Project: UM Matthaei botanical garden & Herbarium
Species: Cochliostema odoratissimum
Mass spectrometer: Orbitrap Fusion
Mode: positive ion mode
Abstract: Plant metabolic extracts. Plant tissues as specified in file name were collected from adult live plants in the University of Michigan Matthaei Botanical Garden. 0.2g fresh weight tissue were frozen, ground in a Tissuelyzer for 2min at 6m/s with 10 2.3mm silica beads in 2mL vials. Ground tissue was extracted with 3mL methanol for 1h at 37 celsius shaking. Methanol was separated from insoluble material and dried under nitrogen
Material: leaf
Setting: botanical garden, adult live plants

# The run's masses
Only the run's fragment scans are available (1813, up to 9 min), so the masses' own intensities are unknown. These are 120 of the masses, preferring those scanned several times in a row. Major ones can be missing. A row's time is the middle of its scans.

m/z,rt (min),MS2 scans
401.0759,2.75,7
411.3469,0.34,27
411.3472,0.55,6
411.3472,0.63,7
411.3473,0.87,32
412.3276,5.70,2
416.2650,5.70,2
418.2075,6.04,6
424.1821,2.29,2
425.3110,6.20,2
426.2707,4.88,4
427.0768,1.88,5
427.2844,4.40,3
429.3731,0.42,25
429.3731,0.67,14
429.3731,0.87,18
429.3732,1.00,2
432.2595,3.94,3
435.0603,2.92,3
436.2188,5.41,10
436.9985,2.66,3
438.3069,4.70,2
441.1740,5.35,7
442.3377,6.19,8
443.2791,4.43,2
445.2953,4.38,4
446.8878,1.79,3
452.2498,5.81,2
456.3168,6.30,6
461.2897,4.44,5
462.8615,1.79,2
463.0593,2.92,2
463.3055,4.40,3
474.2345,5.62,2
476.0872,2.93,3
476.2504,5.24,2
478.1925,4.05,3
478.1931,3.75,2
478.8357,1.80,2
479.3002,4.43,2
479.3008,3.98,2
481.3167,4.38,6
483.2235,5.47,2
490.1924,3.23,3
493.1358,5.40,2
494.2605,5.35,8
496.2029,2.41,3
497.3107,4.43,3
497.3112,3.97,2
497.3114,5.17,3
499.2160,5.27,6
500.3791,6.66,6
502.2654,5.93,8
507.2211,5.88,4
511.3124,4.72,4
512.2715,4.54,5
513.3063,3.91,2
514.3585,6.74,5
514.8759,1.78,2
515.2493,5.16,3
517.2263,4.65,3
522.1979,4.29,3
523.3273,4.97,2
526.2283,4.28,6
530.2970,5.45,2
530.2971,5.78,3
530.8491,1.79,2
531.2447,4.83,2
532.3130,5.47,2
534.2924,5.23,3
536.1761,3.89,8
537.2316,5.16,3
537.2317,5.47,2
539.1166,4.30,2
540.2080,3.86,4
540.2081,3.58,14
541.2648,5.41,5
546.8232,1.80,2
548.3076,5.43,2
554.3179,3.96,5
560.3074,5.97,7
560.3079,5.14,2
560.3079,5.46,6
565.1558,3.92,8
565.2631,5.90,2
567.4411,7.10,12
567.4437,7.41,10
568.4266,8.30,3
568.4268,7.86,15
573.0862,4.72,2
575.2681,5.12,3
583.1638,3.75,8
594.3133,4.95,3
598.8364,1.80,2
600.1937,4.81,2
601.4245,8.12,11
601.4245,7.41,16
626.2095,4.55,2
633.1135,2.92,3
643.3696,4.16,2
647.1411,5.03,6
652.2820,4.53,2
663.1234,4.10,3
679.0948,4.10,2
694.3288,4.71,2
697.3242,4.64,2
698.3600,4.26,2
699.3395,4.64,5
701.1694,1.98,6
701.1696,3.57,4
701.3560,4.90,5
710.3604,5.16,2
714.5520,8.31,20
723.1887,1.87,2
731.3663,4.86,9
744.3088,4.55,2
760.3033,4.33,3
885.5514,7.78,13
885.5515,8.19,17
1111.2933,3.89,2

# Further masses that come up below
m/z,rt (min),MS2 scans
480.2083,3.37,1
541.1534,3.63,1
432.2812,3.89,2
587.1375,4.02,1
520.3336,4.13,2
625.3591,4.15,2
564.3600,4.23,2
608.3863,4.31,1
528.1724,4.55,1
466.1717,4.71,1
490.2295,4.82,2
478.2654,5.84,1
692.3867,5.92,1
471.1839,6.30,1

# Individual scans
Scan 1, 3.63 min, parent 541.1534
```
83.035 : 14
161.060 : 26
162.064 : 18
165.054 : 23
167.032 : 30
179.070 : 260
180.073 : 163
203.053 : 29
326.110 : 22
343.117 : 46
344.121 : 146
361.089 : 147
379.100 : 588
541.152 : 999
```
Tentatively Sibiricose A5, COc1cc(C=CC(=O)OC2C(O)C(CO)OC2(CO)OC2OC(CO)C(O)C(O)C2O)ccc1O or a related isomer (C22H30O14, [M+Na]+). (p = 0.51).
Candidates for C22H30O14 [M+Na]+, with the chance of each: Sibiricose A5, COc1cc(C=CC(=O)OC2C(O)C(CO)OC2(CO)OC2OC(CO)C(O)C(O)C2O)ccc1O (0.13); Arillatose B, COc1cc(C=CC(=O)OCC2OC(OC3(CO)OC(CO)C(O)C3O)C(O)C(O)C2O)ccc1O (0.08); other (0.79)
Peaks: 541.152: C22H30NaO14+ (precursor); 379.100: C16H20NaO9+; 361.089: C16H18NaO8+; 343.117: C19H19O6+; 203.053: C6H12NaO6+; 179.070: C10H11O3+; 167.032: C6H8NaO4+; 161.060: C10H9O2+

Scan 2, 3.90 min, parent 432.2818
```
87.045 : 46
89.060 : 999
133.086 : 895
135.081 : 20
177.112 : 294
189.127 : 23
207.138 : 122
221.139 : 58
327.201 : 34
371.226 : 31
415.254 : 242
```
[M+NH4]+ of C18H38O10, probably Nonaethylene glycol, OCCOCCOCCOCCOCCOCCOCCOCCOCCO. (p = 0.88). Likely class: Organooxygen compounds.
Candidates for C18H38O10 [M+NH4]+, with the chance of each: Nonaethylene glycol, OCCOCCOCCOCCOCCOCCOCCOCCOCCO (0.88); other (0.12)
Peaks: 415.254: C18H39O10+ (NH3 lost); 221.139: C10H21O5+ from *CCOCCOCCOCCOCCO; 207.138: C13H19O2+; 177.112: C8H17O4+ from *CCOCCOCCOCCO; 133.086: C6H13O3+ from *CCOCCOCCO; 89.060: C4H9O2+ from *CCOCCO; 87.045: C4H7O2+

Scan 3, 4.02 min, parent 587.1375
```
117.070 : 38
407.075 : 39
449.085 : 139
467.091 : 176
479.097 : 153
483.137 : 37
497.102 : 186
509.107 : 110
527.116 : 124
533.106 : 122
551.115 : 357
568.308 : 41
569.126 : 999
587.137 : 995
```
[M+Na]+ of C26H28O14; best candidate, uncertain: Schaftoside, O=c1cc(-c2ccc(O)cc2)oc2c(C3OCC(O)C(O)C3O)c(O)c(C3OC(CO)C(O)C(O)C3O)c(O)c12. (p = 0.61). Likely class: Flavonoids.
Candidates for C26H28O14 [M+Na]+, with the chance of each: Schaftoside, O=c1cc(-c2ccc(O)cc2)oc2c(C3OCC(O)C(O)C3O)c(O)c(C3OC(CO)C(O)C(O)C3O)c(O)c12 (0.61); Isoschaftoside, O=c1cc(-c2ccc(O)cc2)oc2c(C3OC(CO)C(O)C(O)C3O)c(O)c(C3OCC(O)C(O)C3O)c(O)c12 (0.11); COc1ccc(-c2cc(=O)c3c(O)c(C4OCC(O)C(O)C4O)c(O)c(C4OCC(O)C(O)C4O)c3o2)cc1O (0.03); other (0.25)
Peaks: 587.137: C26H28NaO14+ (precursor); 569.126: C26H26NaO13+ (H2O lost); 527.116: C24H24NaO12+ (C2H4O2 lost)

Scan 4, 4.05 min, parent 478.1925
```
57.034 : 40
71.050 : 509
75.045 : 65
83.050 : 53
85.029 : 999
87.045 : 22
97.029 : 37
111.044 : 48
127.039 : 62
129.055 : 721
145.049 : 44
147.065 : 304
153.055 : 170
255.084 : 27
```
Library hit: COC(=O)c1ccccc1OC1OC(CO)C(O)C(O)C1OC1OC(C)C(O)C(O)C1O; C20H28O12; [M+NH4]+. No standard was run, so an isomer is possible. Belongs to Organic oxygen compounds / Organooxygen compounds.
Peaks: 153.055: C8H9O3+; 147.065: C6H11O4+; 145.049: C6H9O4+; 129.055: C6H9O3+; 127.039: C6H7O3+; 111.044: C6H7O2+; 97.029: C5H5O2+; 87.045: C4H7O2+; 85.029: C4H5O2+; 83.050: C5H7O+; 75.045: C3H7O2+; 71.050: C4H7O+; 57.034: C3H5O+

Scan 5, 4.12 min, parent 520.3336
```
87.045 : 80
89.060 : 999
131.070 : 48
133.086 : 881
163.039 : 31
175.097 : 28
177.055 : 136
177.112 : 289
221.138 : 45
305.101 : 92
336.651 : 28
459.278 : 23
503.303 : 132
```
Level 3: C22H46O12 | [M+NH4]+ | undecaethylene glycol or isomer | OCCOCCOCCOCCOCCOCCOCCOCCOCCOCCOCCO. Belongs to Organic oxygen compounds / Organooxygen compounds.
Peaks: 221.138: C10H21O5+; 177.112: C8H17O4+; 175.097: C8H15O4+; 133.086: C6H13O3+; 131.070: C6H11O3+; 89.060: C4H9O2+; 87.045: C4H7O2+

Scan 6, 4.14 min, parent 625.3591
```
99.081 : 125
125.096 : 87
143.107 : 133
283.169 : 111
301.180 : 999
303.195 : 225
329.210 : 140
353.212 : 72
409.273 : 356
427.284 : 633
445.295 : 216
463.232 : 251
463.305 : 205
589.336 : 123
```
Level 2: C33H54O12 | [M+H-H2O]+ | CC(C)(CCC(O)C(C)(O)C1CCC2(O)C3=CC(=O)C4CC(O)C(O)CC4(C)C3CCC12C)OC1OC(CO)C(O)C(O)C1O A positional isomer or stereoisomer could give the same spectrum.
Peaks: 463.305: C27H43O6+; 445.295: C27H41O5+; 427.284: C27H39O4+; 329.210: C21H29O3+; 303.195: C19H27O3+; 301.180: C19H25O3+; 283.169: C19H23O2+; 143.107: C8H15O2+; 125.096: C8H13O+; 99.081: C6H11O+

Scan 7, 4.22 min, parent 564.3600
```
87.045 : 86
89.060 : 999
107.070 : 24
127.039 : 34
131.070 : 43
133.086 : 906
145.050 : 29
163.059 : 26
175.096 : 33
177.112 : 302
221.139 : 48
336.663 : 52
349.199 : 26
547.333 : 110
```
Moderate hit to dodecaethylene glycol, OCCOCCOCCOCCOCCOCCOCCOCCOCCOCCOCCOCCO; C24H50O13 as [M+NH4]+. The formula is firmer than the structure. Compound class: Organic oxygen compounds / Organooxygen compounds.
Peaks: 547.333: C24H51O13+ (NH3 lost); 221.139: C10H21O5+; 177.112: C8H17O4+; 175.096: C8H15O4+; 133.086: C6H13O3+; 131.070: C6H11O3+; 89.060: C4H9O2+; 87.045: C4H7O2+

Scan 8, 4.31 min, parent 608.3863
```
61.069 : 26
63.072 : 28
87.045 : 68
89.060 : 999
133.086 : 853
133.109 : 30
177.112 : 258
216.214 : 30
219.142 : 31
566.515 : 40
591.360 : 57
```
C26H54O14, [M+NH4]+: HO-PEG13-OH or an isomer (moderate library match). OCCOCCOCCOCCOCCOCCOCCOCCOCCOCCOCCOCCOCCO.
Peaks: 177.112: C8H17O4+; 133.086: C6H13O3+; 89.060: C4H9O2+; 87.045: C4H7O2+

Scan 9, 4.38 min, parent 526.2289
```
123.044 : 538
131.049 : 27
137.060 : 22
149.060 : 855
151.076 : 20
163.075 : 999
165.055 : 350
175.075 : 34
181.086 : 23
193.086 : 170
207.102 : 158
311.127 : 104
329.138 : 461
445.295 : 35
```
[M+NH4]+ of Hirsutanonol5-O-glucoside (C25H32O11); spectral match. O=C(CCc1ccc(O)c(O)c1)CC(CCc1ccc(O)c(O)c1)OC1OC(CO)C(O)C(O)C1O Regioisomers cannot be ruled out by MS2.
Peaks: 329.138: C19H21O5+; 207.102: C12H15O3+; 193.086: C11H13O3+; 181.086: C10H13O3+; 175.075: C11H11O2+; 165.055: C9H9O3+; 163.075: C10H11O2+; 149.060: C9H9O2+; 123.044: C7H7O2+

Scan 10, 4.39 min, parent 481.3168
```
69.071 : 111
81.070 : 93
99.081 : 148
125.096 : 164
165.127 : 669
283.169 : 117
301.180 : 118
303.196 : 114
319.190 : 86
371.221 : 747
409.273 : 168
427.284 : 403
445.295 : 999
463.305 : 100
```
Ecdysterone, C27H44O7, [M+H]+, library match (level 2). SMILES CC(C)(O)CCC(O)C(C)(O)C1CCC2(O)C3=CC(=O)C4CC(O)C(O)CC4(C)C3CCC12C The spectrum does not separate it from CC(C)(O)CCC(O)C(C)(O)C1CCC2(O)C3=C(CCC12C)C1(C)CC(O)C(O)CC1C(=O)C3. Compound class: Lipids and lipid-like molecules / Steroids and steroid derivatives.
Peaks: 463.305: C27H43O6+ (H2O lost); 445.295: C27H41O5+ (2 H2O lost); 427.284: C27H39O4+ (3 H2O lost); 409.273: C27H37O3+; 319.190: C19H27O4+; 303.196: C19H27O3+; 165.127: C11H17O+; 125.096: C8H13O+; 99.081: C6H11O+; 81.070: C6H9+; 69.071: C5H9+

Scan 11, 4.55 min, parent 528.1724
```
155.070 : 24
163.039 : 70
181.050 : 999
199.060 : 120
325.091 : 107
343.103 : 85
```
Tentatively COc1cc(C(=O)O)ccc1OC1OC(COC(=O)c2cc(OC)c(O)c(OC)c2)C(O)C(O)C1O or a related isomer (C23H26O13, [M+NH4]+). (p = 0.52). Likely class: Tannins.
Candidates for C23H26O13 [M+NH4]+, with the chance of each: COc1cc(C(=O)O)ccc1OC1OC(COC(=O)c2cc(OC)c(O)c(OC)c2)C(O)C(O)C1O (0.21); COc1cc(C(=O)O)ccc1OC1OC(CO)C(O)C(O)C1OC(=O)c1cc(OC)c(O)c(OC)c1 (0.06); other (0.73)
Peaks: 343.103: C15H19O9+; 325.091: C15H17O8+; 199.060: C9H11O5+; 181.050: C9H9O4+; 163.039: C9H7O3+

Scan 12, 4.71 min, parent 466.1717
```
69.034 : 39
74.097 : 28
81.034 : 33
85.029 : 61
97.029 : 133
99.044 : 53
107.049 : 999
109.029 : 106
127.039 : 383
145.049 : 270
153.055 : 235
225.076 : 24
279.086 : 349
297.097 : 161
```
Tentatively O=C(Cc1ccc(O)cc1)OC1C(O)C(O)C(O)C(O)C1OC(=O)Cc1ccc(O)cc1 or a related isomer (C22H24O10, [M+NH4]+). (p = 0.51). Likely class: Organooxygen compounds.
Peaks: 297.097: C14H17O7+; 279.086: C14H15O6+; 153.055: C8H9O3+; 145.049: C6H9O4+; 127.039: C6H7O3+; 109.029: C6H5O2+; 107.049: C7H7O+; 99.044: C5H7O2+; 97.029: C5H5O2+; 85.029: C4H5O2+

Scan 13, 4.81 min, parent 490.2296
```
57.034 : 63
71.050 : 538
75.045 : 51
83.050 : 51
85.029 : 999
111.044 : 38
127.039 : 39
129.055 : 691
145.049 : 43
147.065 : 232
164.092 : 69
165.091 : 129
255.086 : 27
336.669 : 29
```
Tentatively Eugenol rutinoside, C=CCc1ccc(OC2OC(COC3OC(C)C(O)C(O)C3O)C(O)C(O)C2O)c(OC)c1 or a related isomer (C22H32O11, [M+NH4]+). (p = 0.52).
Candidates for C22H32O11 [M+NH4]+, with the chance of each: Eugenol rutinoside, C=CCc1ccc(OC2OC(COC3OC(C)C(O)C(O)C3O)C(O)C(O)C2O)c(OC)c1 (0.35); other (0.65)
Peaks: 165.091: C10H13O2+; 164.092: C6H14NO4+; 147.065: C6H11O4+; 145.049: C6H9O4+; 129.055: C6H9O3+; 85.029: C4H5O2+; 83.050: C5H7O+; 75.045: C3H7O2+; 71.050: C4H7O+; 57.034: C3H5O+

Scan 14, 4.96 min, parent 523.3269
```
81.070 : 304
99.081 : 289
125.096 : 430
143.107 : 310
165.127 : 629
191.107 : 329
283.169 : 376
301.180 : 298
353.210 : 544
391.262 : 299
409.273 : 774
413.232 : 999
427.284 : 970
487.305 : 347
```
[M+H]+, C29H46O8, C1CC2(C)C(C(C)(O)C(O)CCC(C)(C)O)CCC2(O)C2=CC(=O)C3CC(OC(C)=O)C(O)CC3(C)C12, 3-O-Acetyl-20-hydroxyecdysone [level 2].
Peaks: 487.305: C29H43O6+ (2 H2O lost); 427.284: C27H39O4+; 409.273: C27H37O3+; 391.262: C27H35O2+; 301.180: C19H25O3+; 283.169: C19H23O2+; 191.107: C12H15O2+; 165.127: C11H17O+; 143.107: C8H15O2+; 125.096: C8H13O+; 99.081: C6H11O+; 81.070: C6H9+

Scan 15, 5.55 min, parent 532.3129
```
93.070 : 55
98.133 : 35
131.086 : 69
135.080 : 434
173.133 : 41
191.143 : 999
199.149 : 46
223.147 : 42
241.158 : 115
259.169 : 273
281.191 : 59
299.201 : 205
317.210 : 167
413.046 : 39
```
Tentatively CC1(CCOC2OC(CO)C(O)C(O)C2O)CCC23OC2(C1)C(O)CC1C(C)(C(=O)O)CCCC13C or a related isomer (C26H42O10, [M+NH4]+). This scan alone may not settle the call. (p = 0.54).
Candidates for C26H42O10 [M+NH4]+, with the chance of each: CC1(CCOC2OC(CO)C(O)C(O)C2O)CCC23OC2(C1)C(O)CC1C(C)(C(=O)O)CCCC13C (0.16); CC1(CCOC2OC(CO)C(O)C(O)C2O)CCC2(O)C(CC(=O)C3C(C)(C(=O)O)CCCC32C)C1 (0.05); CC12CCC3C(CC(O)C4C(C)(C(=O)O)CCCC34C)(C1)OC2COC1OC(CO)C(O)C(O)C1O (0.05); other (0.74)
Peaks: 281.191: C20H25O+; 259.169: C17H23O2+; 241.158: C17H21O+; 223.147: C17H19+; 199.149: C15H19+; 191.143: C13H19O+; 173.133: C13H17+; 135.080: C9H11O+; 131.086: C10H11+; 93.070: C7H9+

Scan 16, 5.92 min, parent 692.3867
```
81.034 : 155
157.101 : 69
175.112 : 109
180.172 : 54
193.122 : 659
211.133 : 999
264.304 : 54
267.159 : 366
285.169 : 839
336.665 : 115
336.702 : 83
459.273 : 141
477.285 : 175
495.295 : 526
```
Likely the lipid MGDG 24:4;O4 (C33H54O14, [M+NH4]+). (p = 0.80).
Peaks: 495.295: C27H43O8+; 285.169: C15H25O5+; 267.159: C15H23O4+; 211.133: C12H19O3+; 193.122: C12H17O2+; 175.112: C12H15O+; 157.101: C12H13+; 81.034: C5H5O+

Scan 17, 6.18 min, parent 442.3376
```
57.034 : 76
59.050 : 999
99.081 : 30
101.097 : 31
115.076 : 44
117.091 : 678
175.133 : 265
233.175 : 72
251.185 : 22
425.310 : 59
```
[M+NH4]+ of C21H44O8, probably PPG (7), CC(O)COC(C)COC(C)COC(C)COC(C)COC(C)COC(C)CO. (p = 0.86).
Candidates for C21H44O8 [M+NH4]+, with the chance of each: PPG (7), CC(O)COC(C)COC(C)COC(C)COC(C)COC(C)COC(C)CO (0.86); CC(O)COCC(C)OCC(C)OCC(C)OCC(C)OCC(C)OCC(C)O (0.03); other (0.11)
Peaks: 425.310: C21H45O8+ (NH3 lost); 233.175: C12H25O4+; 175.133: C9H19O3+; 117.091: C6H13O2+; 115.076: C6H11O2+; 59.050: C3H7O+; 57.034: C3H5O+

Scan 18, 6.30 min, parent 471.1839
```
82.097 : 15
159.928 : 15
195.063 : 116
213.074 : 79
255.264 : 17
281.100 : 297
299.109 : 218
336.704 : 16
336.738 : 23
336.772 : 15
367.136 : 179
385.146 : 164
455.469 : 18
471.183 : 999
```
[M+Na]+ of C20H32O11, probably CC(O)CC(=O)OC(C)CC(=O)OC(C)CC(=O)OC(C)CC(=O)OC(C)CC(=O)O. (p = 0.77). Likely class: Carboxylic acids and derivatives.
Candidates for C20H32O11 [M+Na]+, with the chance of each: CC(O)CC(=O)OC(C)CC(=O)OC(C)CC(=O)OC(C)CC(=O)OC(C)CC(=O)O (0.77); other (0.23)
Peaks: 471.183: C20H32NaO11+ (precursor); 385.146: C16H26NaO9+ (C4H6O2 lost); 367.136: C16H24NaO8+; 299.109: C12H20NaO7+; 281.100: C12H18NaO6+; 213.074: C8H14NaO5+; 195.063: C8H12NaO4+

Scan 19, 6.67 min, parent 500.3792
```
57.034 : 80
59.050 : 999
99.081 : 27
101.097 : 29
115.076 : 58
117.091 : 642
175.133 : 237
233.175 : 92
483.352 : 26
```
[M+NH4]+ of C24H50O9, probably PPG (8), CC(O)COC(C)COC(C)COC(C)COC(C)COC(C)COC(C)COC(C)CO. (p = 0.72). Likely class: Organooxygen compounds.
Candidates for C24H50O9 [M+NH4]+, with the chance of each: PPG (8), CC(O)COC(C)COC(C)COC(C)COC(C)COC(C)COC(C)COC(C)CO (0.72); CC(O)COC(C)COC(C)COC(C)COCC(C)OCC(C)OCC(C)OCC(C)O (0.06); other (0.22)
Peaks: 233.175: C12H25O4+; 175.133: C9H19O3+; 117.091: C6H13O2+; 115.076: C6H11O2+; 59.050: C3H7O+; 57.034: C3H5O+

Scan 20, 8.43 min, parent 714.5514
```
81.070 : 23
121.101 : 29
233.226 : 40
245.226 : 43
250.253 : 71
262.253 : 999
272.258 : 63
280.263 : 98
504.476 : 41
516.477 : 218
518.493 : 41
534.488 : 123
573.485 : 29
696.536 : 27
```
Tentatively the lipid HexCer 34:2;O3 (C40H75NO9, [M+H]+). (p = 0.63).
Peaks: 534.488: C34H64NO3+; 518.493: C34H64NO2+; 516.477: C34H62NO2+; 504.476: C33H62NO2+; 280.263: C18H34NO+; 272.258: C16H34NO2+; 262.253: C18H32N+; 250.253: C17H32N+; 245.226: C18H29+

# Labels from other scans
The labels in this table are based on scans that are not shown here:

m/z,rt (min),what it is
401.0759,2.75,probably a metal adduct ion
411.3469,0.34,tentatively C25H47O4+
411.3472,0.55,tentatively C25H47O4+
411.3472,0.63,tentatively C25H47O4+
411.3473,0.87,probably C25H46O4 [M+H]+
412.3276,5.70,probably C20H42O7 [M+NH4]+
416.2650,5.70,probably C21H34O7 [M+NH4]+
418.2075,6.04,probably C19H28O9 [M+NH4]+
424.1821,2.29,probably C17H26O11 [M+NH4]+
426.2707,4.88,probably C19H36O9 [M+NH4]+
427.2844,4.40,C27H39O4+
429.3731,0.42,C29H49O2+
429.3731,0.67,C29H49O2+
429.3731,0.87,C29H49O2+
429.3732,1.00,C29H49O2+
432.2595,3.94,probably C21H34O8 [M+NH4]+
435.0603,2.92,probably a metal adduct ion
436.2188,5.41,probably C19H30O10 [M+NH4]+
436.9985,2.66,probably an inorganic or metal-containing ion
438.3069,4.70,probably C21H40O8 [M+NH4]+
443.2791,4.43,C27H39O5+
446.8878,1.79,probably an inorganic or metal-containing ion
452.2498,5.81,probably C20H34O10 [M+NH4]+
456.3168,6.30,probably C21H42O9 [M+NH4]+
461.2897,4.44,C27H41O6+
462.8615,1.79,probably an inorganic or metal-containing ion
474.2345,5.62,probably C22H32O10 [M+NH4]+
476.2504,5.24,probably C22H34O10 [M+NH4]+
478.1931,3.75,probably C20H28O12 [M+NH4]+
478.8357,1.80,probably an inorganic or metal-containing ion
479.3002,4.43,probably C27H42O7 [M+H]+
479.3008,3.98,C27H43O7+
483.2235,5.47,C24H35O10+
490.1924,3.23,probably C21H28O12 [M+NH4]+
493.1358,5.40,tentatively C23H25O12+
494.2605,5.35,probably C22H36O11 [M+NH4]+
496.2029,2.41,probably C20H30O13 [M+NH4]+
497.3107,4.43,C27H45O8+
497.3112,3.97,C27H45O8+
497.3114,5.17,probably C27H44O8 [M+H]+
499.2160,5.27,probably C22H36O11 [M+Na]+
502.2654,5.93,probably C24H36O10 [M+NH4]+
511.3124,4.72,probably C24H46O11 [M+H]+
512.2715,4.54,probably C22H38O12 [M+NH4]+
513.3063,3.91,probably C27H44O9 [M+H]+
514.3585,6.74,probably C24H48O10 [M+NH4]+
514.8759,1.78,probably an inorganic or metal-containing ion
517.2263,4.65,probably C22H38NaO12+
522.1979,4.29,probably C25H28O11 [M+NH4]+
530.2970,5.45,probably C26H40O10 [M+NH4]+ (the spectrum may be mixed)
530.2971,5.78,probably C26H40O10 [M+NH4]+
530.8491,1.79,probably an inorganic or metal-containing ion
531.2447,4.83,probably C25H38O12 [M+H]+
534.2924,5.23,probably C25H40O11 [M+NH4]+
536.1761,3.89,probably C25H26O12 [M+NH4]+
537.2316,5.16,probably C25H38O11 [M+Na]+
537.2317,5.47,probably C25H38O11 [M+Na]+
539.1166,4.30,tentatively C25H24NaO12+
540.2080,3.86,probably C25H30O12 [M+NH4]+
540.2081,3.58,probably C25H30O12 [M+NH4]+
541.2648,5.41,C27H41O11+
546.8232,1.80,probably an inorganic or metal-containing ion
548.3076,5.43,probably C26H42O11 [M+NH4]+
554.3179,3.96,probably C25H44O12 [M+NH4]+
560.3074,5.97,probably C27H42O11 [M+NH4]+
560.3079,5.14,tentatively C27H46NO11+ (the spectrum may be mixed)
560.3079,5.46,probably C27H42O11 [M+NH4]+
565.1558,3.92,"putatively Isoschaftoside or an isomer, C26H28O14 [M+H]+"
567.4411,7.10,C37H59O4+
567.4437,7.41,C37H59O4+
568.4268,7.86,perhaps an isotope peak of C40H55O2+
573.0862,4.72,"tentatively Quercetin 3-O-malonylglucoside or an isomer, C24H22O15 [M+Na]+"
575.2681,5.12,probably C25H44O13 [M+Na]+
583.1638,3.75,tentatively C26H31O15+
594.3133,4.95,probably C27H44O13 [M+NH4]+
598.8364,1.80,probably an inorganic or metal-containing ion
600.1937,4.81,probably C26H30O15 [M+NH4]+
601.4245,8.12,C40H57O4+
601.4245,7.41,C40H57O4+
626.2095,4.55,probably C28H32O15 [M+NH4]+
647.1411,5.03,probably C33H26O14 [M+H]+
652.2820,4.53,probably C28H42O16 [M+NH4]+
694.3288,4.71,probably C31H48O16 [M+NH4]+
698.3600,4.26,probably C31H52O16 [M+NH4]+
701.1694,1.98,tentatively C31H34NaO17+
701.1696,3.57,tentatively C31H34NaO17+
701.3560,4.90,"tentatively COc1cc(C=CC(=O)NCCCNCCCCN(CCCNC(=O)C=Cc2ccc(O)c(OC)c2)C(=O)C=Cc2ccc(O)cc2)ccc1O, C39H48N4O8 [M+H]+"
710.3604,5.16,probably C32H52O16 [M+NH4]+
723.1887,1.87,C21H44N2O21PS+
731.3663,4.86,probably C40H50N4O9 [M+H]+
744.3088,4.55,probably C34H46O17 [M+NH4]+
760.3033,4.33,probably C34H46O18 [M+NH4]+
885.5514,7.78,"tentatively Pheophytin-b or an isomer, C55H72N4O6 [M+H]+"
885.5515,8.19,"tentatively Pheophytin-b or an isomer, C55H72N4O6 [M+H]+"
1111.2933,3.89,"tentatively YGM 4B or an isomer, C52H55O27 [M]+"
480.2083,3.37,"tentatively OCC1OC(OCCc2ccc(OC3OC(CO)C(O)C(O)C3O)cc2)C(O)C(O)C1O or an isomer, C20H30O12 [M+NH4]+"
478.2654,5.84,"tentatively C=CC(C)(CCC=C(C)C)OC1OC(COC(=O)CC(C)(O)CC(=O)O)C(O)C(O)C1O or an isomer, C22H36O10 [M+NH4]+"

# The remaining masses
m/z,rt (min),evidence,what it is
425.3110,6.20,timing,"probably [M+H]+ of the molecule that gives 442.3377 (likely PPG (7)), usually a lab contaminant"
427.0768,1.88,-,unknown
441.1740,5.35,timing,probably [M+Na]+ of the molecule that gives 436.2188 (C19H30O10)
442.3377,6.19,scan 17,"likely PPG (7), C21H44O8 [M+NH4]+, usually a lab contaminant"
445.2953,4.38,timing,probably [M+H-2H2O]+ of the molecule that gives 481.3167 (putatively Ecdysterone or an isomer)
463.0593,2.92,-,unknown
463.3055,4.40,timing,probably [M+H-H2O]+ of the molecule that gives 481.3167 (putatively Ecdysterone or an isomer)
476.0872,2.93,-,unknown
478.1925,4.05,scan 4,"putatively COC(=O)c1ccccc1OC1OC(CO)C(O)C(O)C1OC1OC(C)C(O)C(O)C1O or an isomer, C20H28O12 [M+NH4]+"
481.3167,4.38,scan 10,"putatively Ecdysterone or an isomer, C27H44O7 [M+H]+"
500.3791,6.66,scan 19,"likely PPG (8), C24H50O9 [M+NH4]+, usually a lab contaminant"
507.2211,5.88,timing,probably [M+Na]+ of the molecule that gives 502.2654 (C24H36O10)
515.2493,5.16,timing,probably [M+H]+ of the molecule that gives 537.2316 (C25H38O11)
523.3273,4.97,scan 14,"putatively 3-O-Acetyl-20-hydroxyecdysone, C29H46O8 [M+H]+"
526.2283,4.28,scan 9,"putatively Hirsutanonol5-O-glucoside or an isomer, C25H32O11 [M+NH4]+"
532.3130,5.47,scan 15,"tentatively CC1(CCOC2OC(CO)C(O)C(O)C2O)CCC23OC2(C1)C(O)CC1C(C)(C(=O)O)CCCC13C or an isomer, C26H42O10 [M+NH4]+"
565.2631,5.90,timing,probably [M+Na]+ of the molecule that gives 560.3074 (C27H42O11)
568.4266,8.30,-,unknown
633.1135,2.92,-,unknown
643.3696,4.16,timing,probably [M+H]+ of the molecule that gives 625.3591 (C33H54O12)
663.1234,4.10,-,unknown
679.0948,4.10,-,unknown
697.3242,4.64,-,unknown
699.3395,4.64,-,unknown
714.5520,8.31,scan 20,"tentatively HexCer 34:2;O3, C40H75NO9 [M+H]+"
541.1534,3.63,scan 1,"tentatively Sibiricose A5 or an isomer, C22H30O14 [M+Na]+"
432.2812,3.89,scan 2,"likely Nonaethylene glycol, C18H38O10 [M+NH4]+, usually a lab contaminant"
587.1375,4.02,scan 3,"tentatively Schaftoside, C26H28O14 [M+Na]+"
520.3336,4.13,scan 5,"tentatively undecaethylene glycol or an isomer, C22H46O12 [M+NH4]+, usually a lab contaminant"
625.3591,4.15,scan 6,"putatively CC(C)(CCC(O)C(C)(O)C1CCC2(O)C3=CC(=O)C4CC(O)C(O)CC4(C)C3CCC12C)OC1OC(CO)C(O)C(O)C1O or an isomer, C33H54O12 [M+H-H2O]+"
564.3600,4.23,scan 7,"tentatively dodecaethylene glycol or an isomer, C24H50O13 [M+NH4]+, usually a lab contaminant"
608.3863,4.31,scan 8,"tentatively HO-PEG13-OH or an isomer, C26H54O14 [M+NH4]+, usually a lab contaminant"
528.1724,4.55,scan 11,"tentatively COc1cc(C(=O)O)ccc1OC1OC(COC(=O)c2cc(OC)c(O)c(OC)c2)C(O)C(O)C1O or an isomer, C23H26O13 [M+NH4]+"
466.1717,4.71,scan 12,"tentatively O=C(Cc1ccc(O)cc1)OC1C(O)C(O)C(O)C(O)C1OC(=O)Cc1ccc(O)cc1 or an isomer, C22H24O10 [M+NH4]+"
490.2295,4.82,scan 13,"tentatively Eugenol rutinoside or an isomer, C22H32O11 [M+NH4]+"
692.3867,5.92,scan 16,"likely MGDG 24:4;O4, C33H54O14 [M+NH4]+"
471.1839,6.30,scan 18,"likely CC(O)CC(=O)OC(C)CC(=O)OC(C)CC(=O)OC(C)CC(=O)OC(C)CC(=O)O, C20H32O11 [M+Na]+"

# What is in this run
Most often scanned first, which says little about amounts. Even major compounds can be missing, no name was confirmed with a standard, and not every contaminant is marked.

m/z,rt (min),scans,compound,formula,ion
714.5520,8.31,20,tentatively HexCer 34:2;O3,C40H75NO9,[M+H]+
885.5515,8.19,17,tentatively Pheophytin-b or an isomer,C55H72N4O6,[M+H]+
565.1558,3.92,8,putatively Isoschaftoside or an isomer,C26H28O14,[M+H]+
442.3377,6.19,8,"likely PPG (7), usually a lab contaminant",C21H44O8,[M+NH4]+
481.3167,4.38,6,putatively Ecdysterone or an isomer,C27H44O7,[M+H]+
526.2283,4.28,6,putatively Hirsutanonol5-O-glucoside or an isomer,C25H32O11,[M+NH4]+
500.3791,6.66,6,"likely PPG (8), usually a lab contaminant",C24H50O9,[M+NH4]+
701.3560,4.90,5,tentatively COc1cc(C=CC(=O)NCCCNCCCCN(CCCNC(=O)C=Cc2ccc(O)c(OC)c2)C(=O)C=Cc2ccc(O)cc2)ccc1O,C39H48N4O8,[M+H]+
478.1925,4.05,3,putatively COC(=O)c1ccccc1OC1OC(CO)C(O)C(O)C1OC1OC(C)C(O)C(O)C1O or an isomer,C20H28O12,[M+NH4]+
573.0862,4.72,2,tentatively Quercetin 3-O-malonylglucoside or an isomer,C24H22O15,[M+Na]+
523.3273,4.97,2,putatively 3-O-Acetyl-20-hydroxyecdysone,C29H46O8,[M+H]+
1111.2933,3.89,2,tentatively YGM 4B or an isomer,C52H55O27,[M]+
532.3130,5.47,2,tentatively CC1(CCOC2OC(CO)C(O)C(O)C2O)CCC23OC2(C1)C(O)CC1C(C)(C(=O)O)CCCC13C or an isomer,C26H42O10,[M+NH4]+
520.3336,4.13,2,"tentatively undecaethylene glycol or an isomer, usually a lab contaminant",C22H46O12,[M+NH4]+
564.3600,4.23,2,"tentatively dodecaethylene glycol or an isomer, usually a lab contaminant",C24H50O13,[M+NH4]+
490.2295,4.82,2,tentatively Eugenol rutinoside or an isomer,C22H32O11,[M+NH4]+
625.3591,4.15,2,putatively CC(C)(CCC(O)C(C)(O)C1CCC2(O)C3=CC(=O)C4CC(O)C(O)CC4(C)C3CCC12C)OC1OC(CO)C(O)C(O)C1O or an isomer,C33H54O12,[M+H-H2O]+
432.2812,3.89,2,"likely Nonaethylene glycol, usually a lab contaminant",C18H38O10,[M+NH4]+
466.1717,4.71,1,tentatively O=C(Cc1ccc(O)cc1)OC1C(O)C(O)C(O)C(O)C1OC(=O)Cc1ccc(O)cc1 or an isomer,C22H24O10,[M+NH4]+
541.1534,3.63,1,tentatively Sibiricose A5 or an isomer,C22H30O14,[M+Na]+
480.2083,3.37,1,tentatively OCC1OC(OCCc2ccc(OC3OC(CO)C(O)C(O)C3O)cc2)C(O)C(O)C1O or an isomer,C20H30O12,[M+NH4]+
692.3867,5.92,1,likely MGDG 24:4;O4,C33H54O14,[M+NH4]+
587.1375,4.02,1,tentatively Schaftoside,C26H28O14,[M+Na]+
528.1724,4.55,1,tentatively COc1cc(C(=O)O)ccc1OC1OC(COC(=O)c2cc(OC)c(O)c(OC)c2)C(O)C(O)C1O or an isomer,C23H26O13,[M+NH4]+
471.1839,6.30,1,likely CC(O)CC(=O)OC(C)CC(=O)OC(C)CC(=O)OC(C)CC(=O)OC(C)CC(=O)O,C20H32O11,[M+Na]+
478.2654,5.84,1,tentatively C=CC(C)(CCC=C(C)C)OC1OC(COC(=O)CC(C)(O)CC(=O)O)C(O)C(O)C1O or an isomer,C22H36O10,[M+NH4]+
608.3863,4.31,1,"tentatively HO-PEG13-OH or an isomer, usually a lab contaminant",C26H54O14,[M+NH4]+